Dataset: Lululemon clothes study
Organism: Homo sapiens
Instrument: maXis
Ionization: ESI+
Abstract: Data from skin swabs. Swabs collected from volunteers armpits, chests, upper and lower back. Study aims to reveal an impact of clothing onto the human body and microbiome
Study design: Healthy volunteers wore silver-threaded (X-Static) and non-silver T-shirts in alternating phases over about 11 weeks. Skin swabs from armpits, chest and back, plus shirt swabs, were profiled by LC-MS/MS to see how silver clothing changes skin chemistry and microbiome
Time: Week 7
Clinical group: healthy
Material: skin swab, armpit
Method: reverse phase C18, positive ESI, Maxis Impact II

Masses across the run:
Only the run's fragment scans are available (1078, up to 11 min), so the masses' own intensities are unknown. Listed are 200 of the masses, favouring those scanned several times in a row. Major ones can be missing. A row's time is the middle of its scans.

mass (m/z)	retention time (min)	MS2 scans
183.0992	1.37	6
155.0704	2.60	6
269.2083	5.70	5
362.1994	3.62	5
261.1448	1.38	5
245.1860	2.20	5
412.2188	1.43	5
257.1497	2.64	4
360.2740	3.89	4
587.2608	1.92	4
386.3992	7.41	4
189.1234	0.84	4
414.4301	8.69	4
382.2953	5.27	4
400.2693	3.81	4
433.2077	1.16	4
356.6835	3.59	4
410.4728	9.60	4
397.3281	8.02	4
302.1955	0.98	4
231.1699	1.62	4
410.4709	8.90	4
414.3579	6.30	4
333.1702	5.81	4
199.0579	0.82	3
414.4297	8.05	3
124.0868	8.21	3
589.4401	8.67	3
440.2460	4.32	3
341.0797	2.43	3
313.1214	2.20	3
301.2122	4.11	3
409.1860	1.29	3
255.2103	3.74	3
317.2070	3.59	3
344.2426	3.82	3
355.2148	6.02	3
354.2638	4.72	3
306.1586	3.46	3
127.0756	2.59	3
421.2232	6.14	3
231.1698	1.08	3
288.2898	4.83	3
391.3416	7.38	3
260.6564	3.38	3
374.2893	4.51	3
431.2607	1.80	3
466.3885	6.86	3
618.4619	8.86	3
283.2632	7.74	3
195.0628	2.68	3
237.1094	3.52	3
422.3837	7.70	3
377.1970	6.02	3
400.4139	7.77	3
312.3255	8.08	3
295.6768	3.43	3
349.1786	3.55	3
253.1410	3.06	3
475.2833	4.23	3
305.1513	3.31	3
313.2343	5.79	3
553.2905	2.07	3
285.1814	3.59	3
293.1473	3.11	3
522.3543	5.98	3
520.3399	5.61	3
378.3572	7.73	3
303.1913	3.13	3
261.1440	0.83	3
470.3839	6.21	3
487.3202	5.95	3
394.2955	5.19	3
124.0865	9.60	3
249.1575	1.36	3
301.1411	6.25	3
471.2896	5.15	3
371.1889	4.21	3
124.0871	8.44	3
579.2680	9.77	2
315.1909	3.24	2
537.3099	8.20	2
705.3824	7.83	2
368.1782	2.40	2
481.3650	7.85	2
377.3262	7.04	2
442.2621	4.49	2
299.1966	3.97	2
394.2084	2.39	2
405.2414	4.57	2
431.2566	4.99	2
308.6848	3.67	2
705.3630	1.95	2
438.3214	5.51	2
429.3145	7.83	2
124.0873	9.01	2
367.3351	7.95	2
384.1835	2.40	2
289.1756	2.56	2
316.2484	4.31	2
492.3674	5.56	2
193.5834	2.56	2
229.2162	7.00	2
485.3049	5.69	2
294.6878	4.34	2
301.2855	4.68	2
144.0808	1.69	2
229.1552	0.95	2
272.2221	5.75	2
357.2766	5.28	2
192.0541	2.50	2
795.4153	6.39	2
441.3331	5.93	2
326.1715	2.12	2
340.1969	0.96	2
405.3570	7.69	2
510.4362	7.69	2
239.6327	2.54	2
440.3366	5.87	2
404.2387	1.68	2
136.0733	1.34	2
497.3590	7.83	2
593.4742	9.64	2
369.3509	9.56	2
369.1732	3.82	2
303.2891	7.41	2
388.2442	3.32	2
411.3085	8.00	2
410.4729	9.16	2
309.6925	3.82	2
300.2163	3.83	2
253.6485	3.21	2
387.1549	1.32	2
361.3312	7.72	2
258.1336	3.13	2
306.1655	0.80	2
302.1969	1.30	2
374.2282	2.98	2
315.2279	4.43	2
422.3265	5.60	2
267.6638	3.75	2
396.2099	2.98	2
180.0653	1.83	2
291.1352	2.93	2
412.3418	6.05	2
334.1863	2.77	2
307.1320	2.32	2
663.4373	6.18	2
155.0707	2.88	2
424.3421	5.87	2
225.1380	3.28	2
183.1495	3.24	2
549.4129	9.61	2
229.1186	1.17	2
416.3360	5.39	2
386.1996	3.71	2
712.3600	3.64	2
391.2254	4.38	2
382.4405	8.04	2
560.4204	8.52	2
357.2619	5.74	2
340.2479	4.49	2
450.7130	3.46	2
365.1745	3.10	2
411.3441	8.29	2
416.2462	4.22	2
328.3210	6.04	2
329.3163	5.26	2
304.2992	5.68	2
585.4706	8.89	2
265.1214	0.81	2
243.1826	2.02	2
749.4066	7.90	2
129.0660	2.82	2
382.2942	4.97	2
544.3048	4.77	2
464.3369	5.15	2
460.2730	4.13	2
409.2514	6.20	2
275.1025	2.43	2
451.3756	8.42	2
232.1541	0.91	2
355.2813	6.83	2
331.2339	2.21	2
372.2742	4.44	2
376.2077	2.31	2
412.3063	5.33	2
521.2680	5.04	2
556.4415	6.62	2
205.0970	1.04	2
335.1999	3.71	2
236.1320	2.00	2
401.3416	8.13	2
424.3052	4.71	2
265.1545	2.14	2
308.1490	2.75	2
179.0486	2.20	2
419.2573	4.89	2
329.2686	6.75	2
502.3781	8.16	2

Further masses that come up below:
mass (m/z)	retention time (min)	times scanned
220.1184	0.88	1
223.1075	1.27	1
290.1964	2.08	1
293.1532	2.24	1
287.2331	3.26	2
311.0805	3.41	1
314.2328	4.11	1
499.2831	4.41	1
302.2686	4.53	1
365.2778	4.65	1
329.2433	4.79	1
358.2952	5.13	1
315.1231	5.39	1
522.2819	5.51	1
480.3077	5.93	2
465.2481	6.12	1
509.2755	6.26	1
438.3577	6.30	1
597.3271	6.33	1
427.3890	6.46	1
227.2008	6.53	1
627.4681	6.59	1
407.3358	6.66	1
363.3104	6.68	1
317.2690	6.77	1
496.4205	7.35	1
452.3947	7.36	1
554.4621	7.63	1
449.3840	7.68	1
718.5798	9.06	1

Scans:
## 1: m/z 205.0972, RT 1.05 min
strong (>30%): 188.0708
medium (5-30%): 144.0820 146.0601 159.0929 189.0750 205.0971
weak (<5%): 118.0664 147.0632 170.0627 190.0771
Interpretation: Tryptophan, C11H12N2O2, [M+H]+, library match (level 2). SMILES c1cccc2[nH]cc(CC(N)C(=O)O)c12 The spectrum does not separate it from O=C(O)CNCc1c[nH]c2ccccc12. Class: Indoles and derivatives.
Peak assignments:
118.0664 C8H8N+
144.0820 C10H10N+
146.0601 C9H8NO+
159.0929 C10H11N2+
188.0708 C11H10NO2+
205.0971 C11H13N2O2+ (precursor)

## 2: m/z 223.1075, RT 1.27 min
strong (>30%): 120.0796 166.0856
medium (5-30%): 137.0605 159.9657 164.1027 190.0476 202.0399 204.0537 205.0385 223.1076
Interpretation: Tentatively Glycyl-phenylalanine, NCC(=O)NC(Cc1ccccc1)C(=O)O or a related isomer (C11H14N2O3, [M+H]+).

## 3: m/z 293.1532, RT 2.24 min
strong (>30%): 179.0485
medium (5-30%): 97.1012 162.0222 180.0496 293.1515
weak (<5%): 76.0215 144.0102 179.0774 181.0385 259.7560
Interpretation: [M+H]+ of C12H24N2O4S; probably S-(1-hydroxy-3-methylhexan-3-yl)-cysteinylglycine, CCCC(C)(CCO)SCC(N)C(=O)NCC(=O)O or a near isomer. Class: Carboxylic acids and derivatives.
Peak assignments:
97.1012 C7H13+
144.0102 C5H6NO2S+
162.0222 C5H8NO3S+
179.0485 C5H11N2O3S+
293.1515 C12H25N2O4S+ (precursor)

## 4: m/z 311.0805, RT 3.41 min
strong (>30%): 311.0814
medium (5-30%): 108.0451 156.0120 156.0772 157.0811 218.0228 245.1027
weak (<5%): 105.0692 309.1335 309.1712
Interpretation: [M+H]+ of C12H14N4O4S; best candidate, uncertain: Sulfadimethoxine, COc1cc(NS(=O)(=O)c2ccc(N)cc2)nc(OC)n1. Class: Benzene and substituted derivatives.
Peak assignments:
105.0692 C8H9+
108.0451 C6H6NO+
156.0120 C6H6NO2S+
156.0772 C6H10N3O2+
218.0228 C6H8N3O4S+
245.1027 C12H13N4O2+
311.0814 C12H15N4O4S+ (precursor)
Possible structures for C12H14N4O4S [M+H]+ (probability):
Sulfadimethoxine, COc1cc(NS(=O)(=O)c2ccc(N)cc2)nc(OC)n1 (57%)
Sulfadoxine, COc1ncnc(NS(=O)(=O)c2ccc(N)cc2)c1OC (23%)
sulphamoprine, COc1cc(OC)nc(NS(=O)(=O)c2ccc(N)cc2)n1 (11%)
not listed (9%)

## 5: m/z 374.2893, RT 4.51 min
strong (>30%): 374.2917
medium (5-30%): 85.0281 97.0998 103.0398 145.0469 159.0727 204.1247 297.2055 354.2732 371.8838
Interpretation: Level 3: CAR 13:0;O | C20H39NO5 | [M+H]+.
Peak assignments:
85.0281 C4H5O2+
97.0998 C7H13+
103.0398 C4H7O3+
204.1247 C9H18NO4+
297.2055 C17H29O4+
374.2917 C20H40NO5+ (precursor)

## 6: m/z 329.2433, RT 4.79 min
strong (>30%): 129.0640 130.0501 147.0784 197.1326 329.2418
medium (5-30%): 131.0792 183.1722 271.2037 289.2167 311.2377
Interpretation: [M+H]+ of C17H32N2O4; probably 5-amino-2-(dodecanoylamino)-5-oxopentanoic acid, CCCCCCCCCCCC(=O)NC(CCC(N)=O)C(=O)O or a near isomer. Class: Carboxylic acids and derivatives.
Peak assignments:
130.0501 C5H8NO3+
147.0784 C5H11N2O3+
197.1326 C15H17+
271.2037 C14H27N2O3+
329.2418 C17H33N2O4+ (precursor)
Possible structures for C17H32N2O4 [M+H]+ (probability):
5-amino-2-(dodecanoylamino)-5-oxopentanoic acid, CCCCCCCCCCCC(=O)NC(CCC(N)=O)C(=O)O (31%)
not listed (69%)

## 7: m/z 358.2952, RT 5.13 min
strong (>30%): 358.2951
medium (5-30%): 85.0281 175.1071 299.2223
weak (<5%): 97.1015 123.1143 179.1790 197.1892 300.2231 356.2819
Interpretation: Lipid: CAR 13:0 (C20H39NO4, [M+H]+). The spectrum gives chain length, not branching or attachment site.
Peak assignments:
85.0281 C4H5O2+
97.1015 C7H13+
179.1790 C13H23+
197.1892 C13H25O+
299.2223 C17H31O4+
358.2951 C20H40NO4+ (precursor)

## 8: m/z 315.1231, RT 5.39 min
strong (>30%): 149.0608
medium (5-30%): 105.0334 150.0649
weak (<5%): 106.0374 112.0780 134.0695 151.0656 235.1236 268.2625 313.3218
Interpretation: [M+H]+ of C18H18O5, probably Diethylene glycol dibenzoate, O=C(OCCOCCOC(=O)c1ccccc1)c1ccccc1. This scan alone may not settle the call.
Peak assignments:
105.0334 C7H5O+ benzoyl
149.0608 C9H9O2+
Possible structures for C18H18O5 [M+H]+ (probability):
Diethylene glycol dibenzoate, O=C(OCCOCCOC(=O)c1ccccc1)c1ccccc1 (83%)
not listed (17%)

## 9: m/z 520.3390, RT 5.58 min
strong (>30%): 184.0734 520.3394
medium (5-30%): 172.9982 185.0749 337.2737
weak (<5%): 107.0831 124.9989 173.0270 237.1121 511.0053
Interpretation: [M+H]+ of LPC 18:2, C26H50NO7P (rule-based lipid annotation). The chain is known only by its carbons and double bonds.
Peak assignments:
172.9982 C6H6O4P+
184.0734 C5H15NO4P+
337.2737 C21H37O3+
520.3394 C26H51NO7P+ (precursor)

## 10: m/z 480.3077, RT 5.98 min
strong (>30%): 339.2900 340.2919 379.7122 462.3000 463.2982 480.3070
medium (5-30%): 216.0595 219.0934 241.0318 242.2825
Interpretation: Level 3: LPE 18:1 | C23H46NO7P | [M+H]+. Double-bond position and branching are not determined.
Peak assignments:
242.2825 C16H36N+
339.2900 C21H39O3+
462.3000 C23H45NO6P+
480.3070 C23H47NO7P+ (precursor)

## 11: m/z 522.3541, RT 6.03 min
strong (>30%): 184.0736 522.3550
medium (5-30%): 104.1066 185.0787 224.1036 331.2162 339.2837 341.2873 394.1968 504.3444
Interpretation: Fragments are those of a lysophosphatidylcholine. Mass fits LPC 18:1, C26H52NO7P, as [M+H]+. Double-bond position and branching are not determined.
Peak assignments:
104.1066 C5H14NO+
224.1036 C8H19NO4P+
341.2873 C24H37O+
394.1968 C17H33NO7P+
504.3444 C26H51NO6P+
522.3550 C26H53NO7P+ (precursor)

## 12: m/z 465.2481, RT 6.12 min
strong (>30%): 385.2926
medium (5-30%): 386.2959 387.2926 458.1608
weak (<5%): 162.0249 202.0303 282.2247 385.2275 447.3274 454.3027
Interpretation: Tentatively CCCCCCCCCCCCOCCOCCOCCOCCOS(=O)(=O)O or a related isomer (C20H42O8S, [M+Na]+). Class: Organic sulfuric acids and derivatives. This ion alone may not settle the call.
Peak assignments:
385.2926 C20H42NaO5+

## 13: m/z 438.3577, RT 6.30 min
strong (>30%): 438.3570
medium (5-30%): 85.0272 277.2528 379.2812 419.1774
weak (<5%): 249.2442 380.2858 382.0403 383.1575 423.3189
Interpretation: [M+H]+ of CAR 19:2, C26H47NO4 (rule-based lipid annotation). Double-bond position and branching are not determined.
Peak assignments:
85.0272 C4H5O2+
277.2528 C19H33O+
379.2812 C23H39O4+
438.3570 C26H48NO4+ (precursor)

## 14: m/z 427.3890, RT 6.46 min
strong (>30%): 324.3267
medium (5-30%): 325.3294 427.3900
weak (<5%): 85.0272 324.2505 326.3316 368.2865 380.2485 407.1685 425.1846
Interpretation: Tentatively carboxymethyl-dimethyl-[3-(octadecanoylamino)propyl]azanium, CCCCCCCCCCCCCCCCCC(=O)NCCC[N+](C)(C)CC(=O)[O-] or a related isomer (C25H50N2O3, [M+H]+).
Peak assignments:
324.3267 C21H42NO+
427.3900 C25H51N2O3+ (precursor)

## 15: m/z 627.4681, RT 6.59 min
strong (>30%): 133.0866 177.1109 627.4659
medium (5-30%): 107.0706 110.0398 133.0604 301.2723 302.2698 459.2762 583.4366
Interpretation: Tentatively CCCCCCCCCCCCOCCOCCOCCOCCOCCOCCOCCOCCOCCOCCO or a related isomer (C32H66O11, [M+H]+). This scan alone may not settle the call.
Peak assignments:
107.0706 C4H11O3+
133.0866 C6H13O3+
177.1109 C8H17O4+
301.2723 C18H37O3+
459.2762 C20H43O11+
583.4366 C30H63O10+
627.4659 C32H67O11+ (precursor)

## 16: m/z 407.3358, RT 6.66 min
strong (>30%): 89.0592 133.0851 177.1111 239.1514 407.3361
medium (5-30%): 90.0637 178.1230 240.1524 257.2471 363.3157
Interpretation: Tentatively Laureth-5, CCCCCCCCCCCCOCCOCCOCCOCCOCCO or a related isomer (C22H46O6, [M+H]+).

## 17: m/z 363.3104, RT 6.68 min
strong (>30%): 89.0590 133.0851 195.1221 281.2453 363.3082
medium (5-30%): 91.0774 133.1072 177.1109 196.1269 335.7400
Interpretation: [M+H]+ of C20H42O5; probably 3,6,9,12-Tetraoxatetracosan-1-ol, CCCCCCCCCCCCOCCOCCOCCOCCO or a near isomer.

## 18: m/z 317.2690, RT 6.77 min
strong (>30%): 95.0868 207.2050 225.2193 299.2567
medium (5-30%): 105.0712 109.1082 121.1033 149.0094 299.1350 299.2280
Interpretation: A weak lead: MG 15:0, C18H36O4, [M+H]+. Some main peaks are unassigned, so the spectrum may be mixed.

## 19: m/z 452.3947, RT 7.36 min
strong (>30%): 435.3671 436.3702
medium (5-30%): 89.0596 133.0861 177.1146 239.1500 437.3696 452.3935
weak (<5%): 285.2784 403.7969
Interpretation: Tentatively CCCCCCCCCCCCCCOCCOCCOCCOCCOCCO or a related isomer (C24H50O6, [M+NH4]+). Class: Organooxygen compounds.
Peak assignments:
239.1500 C10H23O6+
435.3671 C24H51O6+

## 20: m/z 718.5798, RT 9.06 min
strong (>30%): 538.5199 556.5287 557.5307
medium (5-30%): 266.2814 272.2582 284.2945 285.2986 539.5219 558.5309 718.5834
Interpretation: A weak lead: HexCer 34:0;O3, C40H79NO9, [M+H]+.
Peak assignments:
266.2814 C18H36N+
272.2582 C16H34NO2+
284.2945 C18H38NO+
538.5199 C34H68NO3+
539.5219 C38H67O+
556.5287 C34H70NO4+
718.5834 C40H80NO9+ (precursor)

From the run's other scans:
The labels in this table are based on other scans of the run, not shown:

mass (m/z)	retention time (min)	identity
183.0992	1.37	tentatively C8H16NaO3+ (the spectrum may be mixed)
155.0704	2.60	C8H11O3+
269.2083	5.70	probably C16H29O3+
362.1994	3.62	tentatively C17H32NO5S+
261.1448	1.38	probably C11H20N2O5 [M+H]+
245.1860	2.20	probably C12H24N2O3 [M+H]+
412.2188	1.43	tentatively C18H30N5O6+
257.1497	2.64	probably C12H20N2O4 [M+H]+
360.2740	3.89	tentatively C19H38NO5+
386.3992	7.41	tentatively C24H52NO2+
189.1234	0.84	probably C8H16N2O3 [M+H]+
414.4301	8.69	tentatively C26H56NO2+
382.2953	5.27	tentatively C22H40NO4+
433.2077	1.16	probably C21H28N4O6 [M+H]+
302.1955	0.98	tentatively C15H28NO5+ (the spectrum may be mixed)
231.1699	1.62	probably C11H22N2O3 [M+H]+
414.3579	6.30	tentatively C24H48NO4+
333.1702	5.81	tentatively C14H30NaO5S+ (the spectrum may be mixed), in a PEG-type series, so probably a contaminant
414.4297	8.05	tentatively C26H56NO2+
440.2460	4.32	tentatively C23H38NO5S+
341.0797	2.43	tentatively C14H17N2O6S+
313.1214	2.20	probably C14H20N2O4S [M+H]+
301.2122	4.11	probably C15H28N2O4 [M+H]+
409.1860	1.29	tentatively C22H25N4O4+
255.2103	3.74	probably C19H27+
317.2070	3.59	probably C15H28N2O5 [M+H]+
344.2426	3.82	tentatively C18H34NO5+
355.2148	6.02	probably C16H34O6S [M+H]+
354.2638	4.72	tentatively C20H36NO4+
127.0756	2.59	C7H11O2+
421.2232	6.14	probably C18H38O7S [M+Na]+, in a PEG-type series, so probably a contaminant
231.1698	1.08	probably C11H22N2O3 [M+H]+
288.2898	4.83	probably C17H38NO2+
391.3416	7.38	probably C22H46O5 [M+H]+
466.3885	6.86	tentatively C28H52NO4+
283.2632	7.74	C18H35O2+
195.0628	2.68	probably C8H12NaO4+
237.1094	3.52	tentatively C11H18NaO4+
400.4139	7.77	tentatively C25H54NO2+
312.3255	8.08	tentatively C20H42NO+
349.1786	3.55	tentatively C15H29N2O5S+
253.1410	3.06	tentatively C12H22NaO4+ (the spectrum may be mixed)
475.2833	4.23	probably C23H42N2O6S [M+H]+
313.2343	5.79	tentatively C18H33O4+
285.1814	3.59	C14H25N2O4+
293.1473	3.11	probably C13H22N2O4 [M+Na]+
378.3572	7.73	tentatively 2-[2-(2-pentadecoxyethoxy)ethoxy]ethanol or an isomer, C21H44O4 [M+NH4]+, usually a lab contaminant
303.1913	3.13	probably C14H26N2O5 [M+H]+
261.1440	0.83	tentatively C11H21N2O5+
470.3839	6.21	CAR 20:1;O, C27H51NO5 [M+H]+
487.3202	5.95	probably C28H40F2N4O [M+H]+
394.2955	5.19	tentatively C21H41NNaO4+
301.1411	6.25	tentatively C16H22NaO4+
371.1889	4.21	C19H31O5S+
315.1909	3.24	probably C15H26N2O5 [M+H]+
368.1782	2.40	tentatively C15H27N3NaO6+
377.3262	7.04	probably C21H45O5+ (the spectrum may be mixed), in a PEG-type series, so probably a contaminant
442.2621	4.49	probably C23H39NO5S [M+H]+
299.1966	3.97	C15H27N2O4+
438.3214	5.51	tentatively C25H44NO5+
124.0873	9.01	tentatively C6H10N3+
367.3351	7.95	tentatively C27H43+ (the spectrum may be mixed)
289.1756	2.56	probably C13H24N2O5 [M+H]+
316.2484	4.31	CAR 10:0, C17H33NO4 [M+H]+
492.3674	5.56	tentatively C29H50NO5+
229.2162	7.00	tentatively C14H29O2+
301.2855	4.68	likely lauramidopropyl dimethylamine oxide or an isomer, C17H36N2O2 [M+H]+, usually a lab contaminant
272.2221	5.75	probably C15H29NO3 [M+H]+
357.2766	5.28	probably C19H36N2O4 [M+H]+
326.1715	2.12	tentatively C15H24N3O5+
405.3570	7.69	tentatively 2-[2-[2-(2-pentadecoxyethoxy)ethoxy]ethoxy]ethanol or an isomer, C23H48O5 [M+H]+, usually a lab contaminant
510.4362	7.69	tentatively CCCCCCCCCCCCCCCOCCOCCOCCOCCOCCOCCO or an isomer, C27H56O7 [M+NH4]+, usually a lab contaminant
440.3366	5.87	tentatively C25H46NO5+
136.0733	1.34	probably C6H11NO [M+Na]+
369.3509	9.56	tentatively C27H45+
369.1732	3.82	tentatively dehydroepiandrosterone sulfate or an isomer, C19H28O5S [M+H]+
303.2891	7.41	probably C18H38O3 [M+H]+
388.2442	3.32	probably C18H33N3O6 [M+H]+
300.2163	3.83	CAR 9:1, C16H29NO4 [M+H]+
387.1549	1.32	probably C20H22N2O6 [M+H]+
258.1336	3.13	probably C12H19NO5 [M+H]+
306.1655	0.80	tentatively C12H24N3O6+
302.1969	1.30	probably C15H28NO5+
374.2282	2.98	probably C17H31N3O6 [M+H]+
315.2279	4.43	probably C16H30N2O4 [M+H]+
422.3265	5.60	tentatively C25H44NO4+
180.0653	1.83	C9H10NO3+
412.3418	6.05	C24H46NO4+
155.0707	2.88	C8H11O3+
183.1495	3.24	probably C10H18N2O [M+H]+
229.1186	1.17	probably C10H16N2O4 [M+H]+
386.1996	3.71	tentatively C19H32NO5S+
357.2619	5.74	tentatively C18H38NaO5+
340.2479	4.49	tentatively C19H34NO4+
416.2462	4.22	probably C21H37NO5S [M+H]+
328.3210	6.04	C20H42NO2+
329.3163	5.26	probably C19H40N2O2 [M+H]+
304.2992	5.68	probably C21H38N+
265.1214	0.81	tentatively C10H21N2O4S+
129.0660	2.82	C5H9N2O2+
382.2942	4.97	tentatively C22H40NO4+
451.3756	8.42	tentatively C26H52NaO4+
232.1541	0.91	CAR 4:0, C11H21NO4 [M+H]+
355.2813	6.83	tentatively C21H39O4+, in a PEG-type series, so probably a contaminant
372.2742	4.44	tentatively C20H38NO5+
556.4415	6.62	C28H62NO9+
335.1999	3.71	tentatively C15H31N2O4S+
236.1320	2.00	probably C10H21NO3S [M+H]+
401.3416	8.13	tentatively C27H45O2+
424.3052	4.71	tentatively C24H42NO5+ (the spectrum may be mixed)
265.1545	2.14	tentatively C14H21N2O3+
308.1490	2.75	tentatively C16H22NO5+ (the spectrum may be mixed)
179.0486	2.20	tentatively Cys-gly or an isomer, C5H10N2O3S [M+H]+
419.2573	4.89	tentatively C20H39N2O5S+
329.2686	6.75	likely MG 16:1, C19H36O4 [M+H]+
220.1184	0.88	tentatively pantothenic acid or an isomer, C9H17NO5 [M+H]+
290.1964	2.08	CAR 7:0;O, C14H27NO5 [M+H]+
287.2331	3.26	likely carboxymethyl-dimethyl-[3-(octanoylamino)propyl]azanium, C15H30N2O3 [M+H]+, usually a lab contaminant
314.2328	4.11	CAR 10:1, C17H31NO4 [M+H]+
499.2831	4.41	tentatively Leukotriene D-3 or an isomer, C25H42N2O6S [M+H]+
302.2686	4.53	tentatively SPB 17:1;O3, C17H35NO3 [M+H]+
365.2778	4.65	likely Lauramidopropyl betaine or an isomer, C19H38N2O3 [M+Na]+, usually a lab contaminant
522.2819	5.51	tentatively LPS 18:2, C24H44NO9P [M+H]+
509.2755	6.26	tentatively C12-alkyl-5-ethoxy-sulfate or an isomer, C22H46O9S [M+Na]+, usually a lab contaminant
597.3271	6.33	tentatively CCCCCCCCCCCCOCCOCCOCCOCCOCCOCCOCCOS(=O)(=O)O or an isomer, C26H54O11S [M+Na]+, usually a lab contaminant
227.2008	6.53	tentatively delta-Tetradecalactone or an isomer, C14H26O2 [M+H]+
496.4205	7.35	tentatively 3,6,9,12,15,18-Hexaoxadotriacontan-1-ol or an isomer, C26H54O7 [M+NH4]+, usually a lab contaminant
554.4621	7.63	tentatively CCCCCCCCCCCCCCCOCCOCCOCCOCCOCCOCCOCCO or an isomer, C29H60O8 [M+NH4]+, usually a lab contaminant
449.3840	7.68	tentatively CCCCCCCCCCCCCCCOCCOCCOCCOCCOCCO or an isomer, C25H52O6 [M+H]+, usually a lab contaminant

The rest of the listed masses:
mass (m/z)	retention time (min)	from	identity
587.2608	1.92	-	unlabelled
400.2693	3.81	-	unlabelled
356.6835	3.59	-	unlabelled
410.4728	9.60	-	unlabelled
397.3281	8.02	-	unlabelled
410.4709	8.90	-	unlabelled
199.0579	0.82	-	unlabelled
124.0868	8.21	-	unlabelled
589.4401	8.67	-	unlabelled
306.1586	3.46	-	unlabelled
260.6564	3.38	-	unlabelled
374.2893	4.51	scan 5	CAR 13:0;O, C20H39NO5 [M+H]+
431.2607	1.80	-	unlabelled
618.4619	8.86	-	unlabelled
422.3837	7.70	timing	probably [M+NH4]+ of the molecule that gives 405.3570 (C23H48O5), usually a lab contaminant
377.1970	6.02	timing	probably [M+Na]+ of the molecule that gives 355.2148 (C16H34O6S)
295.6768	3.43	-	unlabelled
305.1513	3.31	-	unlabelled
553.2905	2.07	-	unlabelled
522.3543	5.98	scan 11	LPC 18:1, C26H52NO7P [M+H]+
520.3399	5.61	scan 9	LPC 18:2, C26H50NO7P [M+H]+
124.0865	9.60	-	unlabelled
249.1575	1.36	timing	probably [2M+Na]+ of the molecule that gives 136.0733 (C6H11NO)
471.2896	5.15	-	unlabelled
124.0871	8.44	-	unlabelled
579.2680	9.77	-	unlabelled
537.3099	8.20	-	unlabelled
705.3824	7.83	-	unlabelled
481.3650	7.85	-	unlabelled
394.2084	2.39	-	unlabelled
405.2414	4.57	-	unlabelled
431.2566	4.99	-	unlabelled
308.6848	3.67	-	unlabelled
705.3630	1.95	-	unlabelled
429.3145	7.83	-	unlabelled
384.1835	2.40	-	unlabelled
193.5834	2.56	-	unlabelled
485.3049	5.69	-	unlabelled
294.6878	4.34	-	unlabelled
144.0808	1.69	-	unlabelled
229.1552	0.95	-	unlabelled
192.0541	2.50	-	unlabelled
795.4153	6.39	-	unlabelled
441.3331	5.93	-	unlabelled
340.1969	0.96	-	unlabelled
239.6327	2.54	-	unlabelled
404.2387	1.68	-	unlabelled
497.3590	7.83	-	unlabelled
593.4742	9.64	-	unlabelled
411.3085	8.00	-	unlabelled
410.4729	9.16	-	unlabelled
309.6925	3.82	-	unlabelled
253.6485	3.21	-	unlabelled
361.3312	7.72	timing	probably [M+H]+ of the molecule that gives 378.3572 (tentatively 2-[2-(2-pentadecoxyethoxy)ethoxy]ethanol or an isomer), usually a lab contaminant
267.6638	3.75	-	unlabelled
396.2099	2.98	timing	probably [M+Na]+ of the molecule that gives 374.2282 (C17H31N3O6)
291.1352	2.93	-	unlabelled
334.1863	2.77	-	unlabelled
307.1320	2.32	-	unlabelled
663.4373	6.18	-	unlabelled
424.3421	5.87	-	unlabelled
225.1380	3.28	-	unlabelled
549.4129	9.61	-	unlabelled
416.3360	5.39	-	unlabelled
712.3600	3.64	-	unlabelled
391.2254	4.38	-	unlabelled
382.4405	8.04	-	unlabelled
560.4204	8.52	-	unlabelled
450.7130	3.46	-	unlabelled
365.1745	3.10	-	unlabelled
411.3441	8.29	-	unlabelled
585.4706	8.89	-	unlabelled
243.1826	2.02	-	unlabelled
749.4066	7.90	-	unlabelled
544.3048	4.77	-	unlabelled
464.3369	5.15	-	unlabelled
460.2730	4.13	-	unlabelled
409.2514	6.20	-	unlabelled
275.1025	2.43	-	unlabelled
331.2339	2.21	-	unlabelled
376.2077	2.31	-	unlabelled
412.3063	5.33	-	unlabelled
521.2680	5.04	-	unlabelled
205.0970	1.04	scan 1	putatively Tryptophan or an isomer, C11H12N2O2 [M+H]+
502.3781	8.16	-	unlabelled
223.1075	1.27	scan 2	tentatively Glycyl-phenylalanine or an isomer, C11H14N2O3 [M+H]+
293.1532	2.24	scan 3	likely S-(1-hydroxy-3-methylhexan-3-yl)-cysteinylglycine or an isomer, C12H24N2O4S [M+H]+
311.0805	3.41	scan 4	tentatively Sulfadimethoxine, C12H14N4O4S [M+H]+, often an added standard
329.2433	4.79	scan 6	likely 5-amino-2-(dodecanoylamino)-5-oxopentanoic acid or an isomer, C17H32N2O4 [M+H]+
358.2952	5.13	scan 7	CAR 13:0, C20H39NO4 [M+H]+
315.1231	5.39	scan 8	likely Diethylene glycol dibenzoate, C18H18O5 [M+H]+, usually a lab contaminant
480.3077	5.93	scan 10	LPE 18:1, C23H46NO7P [M+H]+
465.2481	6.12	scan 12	tentatively CCCCCCCCCCCCOCCOCCOCCOCCOS(=O)(=O)O or an isomer, C20H42O8S [M+Na]+, usually a lab contaminant
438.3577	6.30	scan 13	CAR 19:2, C26H47NO4 [M+H]+
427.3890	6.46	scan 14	tentatively carboxymethyl-dimethyl-[3-(octadecanoylamino)propyl]azanium or an isomer, C25H50N2O3 [M+H]+, usually a lab contaminant
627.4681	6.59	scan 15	tentatively CCCCCCCCCCCCOCCOCCOCCOCCOCCOCCOCCOCCOCCOCCO or an isomer, C32H66O11 [M+H]+, usually a lab contaminant
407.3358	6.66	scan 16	tentatively Laureth-5 or an isomer, C22H46O6 [M+H]+, usually a lab contaminant
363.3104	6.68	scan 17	likely 3,6,9,12-Tetraoxatetracosan-1-ol or an isomer, C20H42O5 [M+H]+, usually a lab contaminant
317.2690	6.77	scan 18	tentatively MG 15:0, C18H36O4 [M+H]+ (the spectrum may be mixed)
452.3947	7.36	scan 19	tentatively CCCCCCCCCCCCCCOCCOCCOCCOCCOCCO or an isomer, C24H50O6 [M+NH4]+, usually a lab contaminant
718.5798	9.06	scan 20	tentatively HexCer 34:0;O3, C40H79NO9 [M+H]+

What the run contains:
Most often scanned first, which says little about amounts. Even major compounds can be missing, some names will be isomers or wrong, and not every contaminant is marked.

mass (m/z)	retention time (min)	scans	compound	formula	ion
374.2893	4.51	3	CAR 13:0;O	C20H39NO5	[M+H]+
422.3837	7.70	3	tentatively 2-[2-[2-(2-pentadecoxyethoxy)ethoxy]ethoxy]ethanol or an isomer, usually a lab contaminant	C23H48O5	probably [M+NH4]+
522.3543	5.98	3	LPC 18:1	C26H52NO7P	[M+H]+
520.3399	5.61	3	LPC 18:2	C26H50NO7P	[M+H]+
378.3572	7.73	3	tentatively 2-[2-(2-pentadecoxyethoxy)ethoxy]ethanol or an isomer, usually a lab contaminant	C21H44O4	[M+NH4]+
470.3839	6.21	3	CAR 20:1;O	C27H51NO5	[M+H]+
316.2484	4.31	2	CAR 10:0	C17H33NO4	[M+H]+
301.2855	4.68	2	likely lauramidopropyl dimethylamine oxide or an isomer, usually a lab contaminant	C17H36N2O2	[M+H]+
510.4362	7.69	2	tentatively CCCCCCCCCCCCCCCOCCOCCOCCOCCOCCOCCO or an isomer, usually a lab contaminant	C27H56O7	[M+NH4]+
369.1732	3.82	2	tentatively dehydroepiandrosterone sulfate or an isomer	C19H28O5S	[M+H]+
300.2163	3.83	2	CAR 9:1	C16H29NO4	[M+H]+
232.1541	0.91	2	CAR 4:0	C11H21NO4	[M+H]+
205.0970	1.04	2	putatively Tryptophan or an isomer	C11H12N2O2	[M+H]+
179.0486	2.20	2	tentatively Cys-gly or an isomer	C5H10N2O3S	[M+H]+
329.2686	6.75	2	likely MG 16:1	C19H36O4	[M+H]+
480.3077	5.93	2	LPE 18:1	C23H46NO7P	[M+H]+
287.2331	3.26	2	likely carboxymethyl-dimethyl-[3-(octanoylamino)propyl]azanium, usually a lab contaminant	C15H30N2O3	[M+H]+
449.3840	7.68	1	tentatively CCCCCCCCCCCCCCCOCCOCCOCCOCCOCCO or an isomer, usually a lab contaminant	C25H52O6	[M+H]+
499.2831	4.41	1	tentatively Leukotriene D-3 or an isomer	C25H42N2O6S	[M+H]+
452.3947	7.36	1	tentatively CCCCCCCCCCCCCCOCCOCCOCCOCCOCCO or an isomer, usually a lab contaminant	C24H50O6	[M+NH4]+
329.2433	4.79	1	likely 5-amino-2-(dodecanoylamino)-5-oxopentanoic acid or an isomer	C17H32N2O4	[M+H]+
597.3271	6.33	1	tentatively CCCCCCCCCCCCOCCOCCOCCOCCOCCOCCOCCOS(=O)(=O)O or an isomer, usually a lab contaminant	C26H54O11S	[M+Na]+
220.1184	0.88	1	tentatively pantothenic acid or an isomer	C9H17NO5	[M+H]+
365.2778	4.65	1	likely Lauramidopropyl betaine or an isomer, usually a lab contaminant	C19H38N2O3	[M+Na]+
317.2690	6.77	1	tentatively MG 15:0 (the spectrum may be mixed)	C18H36O4	[M+H]+
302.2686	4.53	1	tentatively SPB 17:1;O3	C17H35NO3	[M+H]+
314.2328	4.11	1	CAR 10:1	C17H31NO4	[M+H]+
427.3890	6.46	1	tentatively carboxymethyl-dimethyl-[3-(octadecanoylamino)propyl]azanium or an isomer, usually a lab contaminant	C25H50N2O3	[M+H]+
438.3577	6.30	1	CAR 19:2	C26H47NO4	[M+H]+
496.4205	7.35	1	tentatively 3,6,9,12,15,18-Hexaoxadotriacontan-1-ol or an isomer, usually a lab contaminant	C26H54O7	[M+NH4]+
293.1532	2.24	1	likely S-(1-hydroxy-3-methylhexan-3-yl)-cysteinylglycine or an isomer	C12H24N2O4S	[M+H]+
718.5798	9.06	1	tentatively HexCer 34:0;O3	C40H79NO9	[M+H]+
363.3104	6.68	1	likely 3,6,9,12-Tetraoxatetracosan-1-ol or an isomer, usually a lab contaminant	C20H42O5	[M+H]+
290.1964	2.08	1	CAR 7:0;O	C14H27NO5	[M+H]+
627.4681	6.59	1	tentatively CCCCCCCCCCCCOCCOCCOCCOCCOCCOCCOCCOCCOCCOCCO or an isomer, usually a lab contaminant	C32H66O11	[M+H]+
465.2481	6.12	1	tentatively CCCCCCCCCCCCOCCOCCOCCOCCOS(=O)(=O)O or an isomer, usually a lab contaminant	C20H42O8S	[M+Na]+
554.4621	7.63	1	tentatively CCCCCCCCCCCCCCCOCCOCCOCCOCCOCCOCCOCCO or an isomer, usually a lab contaminant	C29H60O8	[M+NH4]+
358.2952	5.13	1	CAR 13:0	C20H39NO4	[M+H]+
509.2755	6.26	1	tentatively C12-alkyl-5-ethoxy-sulfate or an isomer, usually a lab contaminant	C22H46O9S	[M+Na]+
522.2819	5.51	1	tentatively LPS 18:2	C24H44NO9P	[M+H]+
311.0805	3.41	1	tentatively Sulfadimethoxine, often an added standard	C12H14N4O4S	[M+H]+
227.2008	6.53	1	tentatively delta-Tetradecalactone or an isomer	C14H26O2	[M+H]+
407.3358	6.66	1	tentatively Laureth-5 or an isomer, usually a lab contaminant	C22H46O6	[M+H]+
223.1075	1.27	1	tentatively Glycyl-phenylalanine or an isomer	C11H14N2O3	[M+H]+
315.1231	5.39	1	likely Diethylene glycol dibenzoate, usually a lab contaminant	C18H18O5	[M+H]+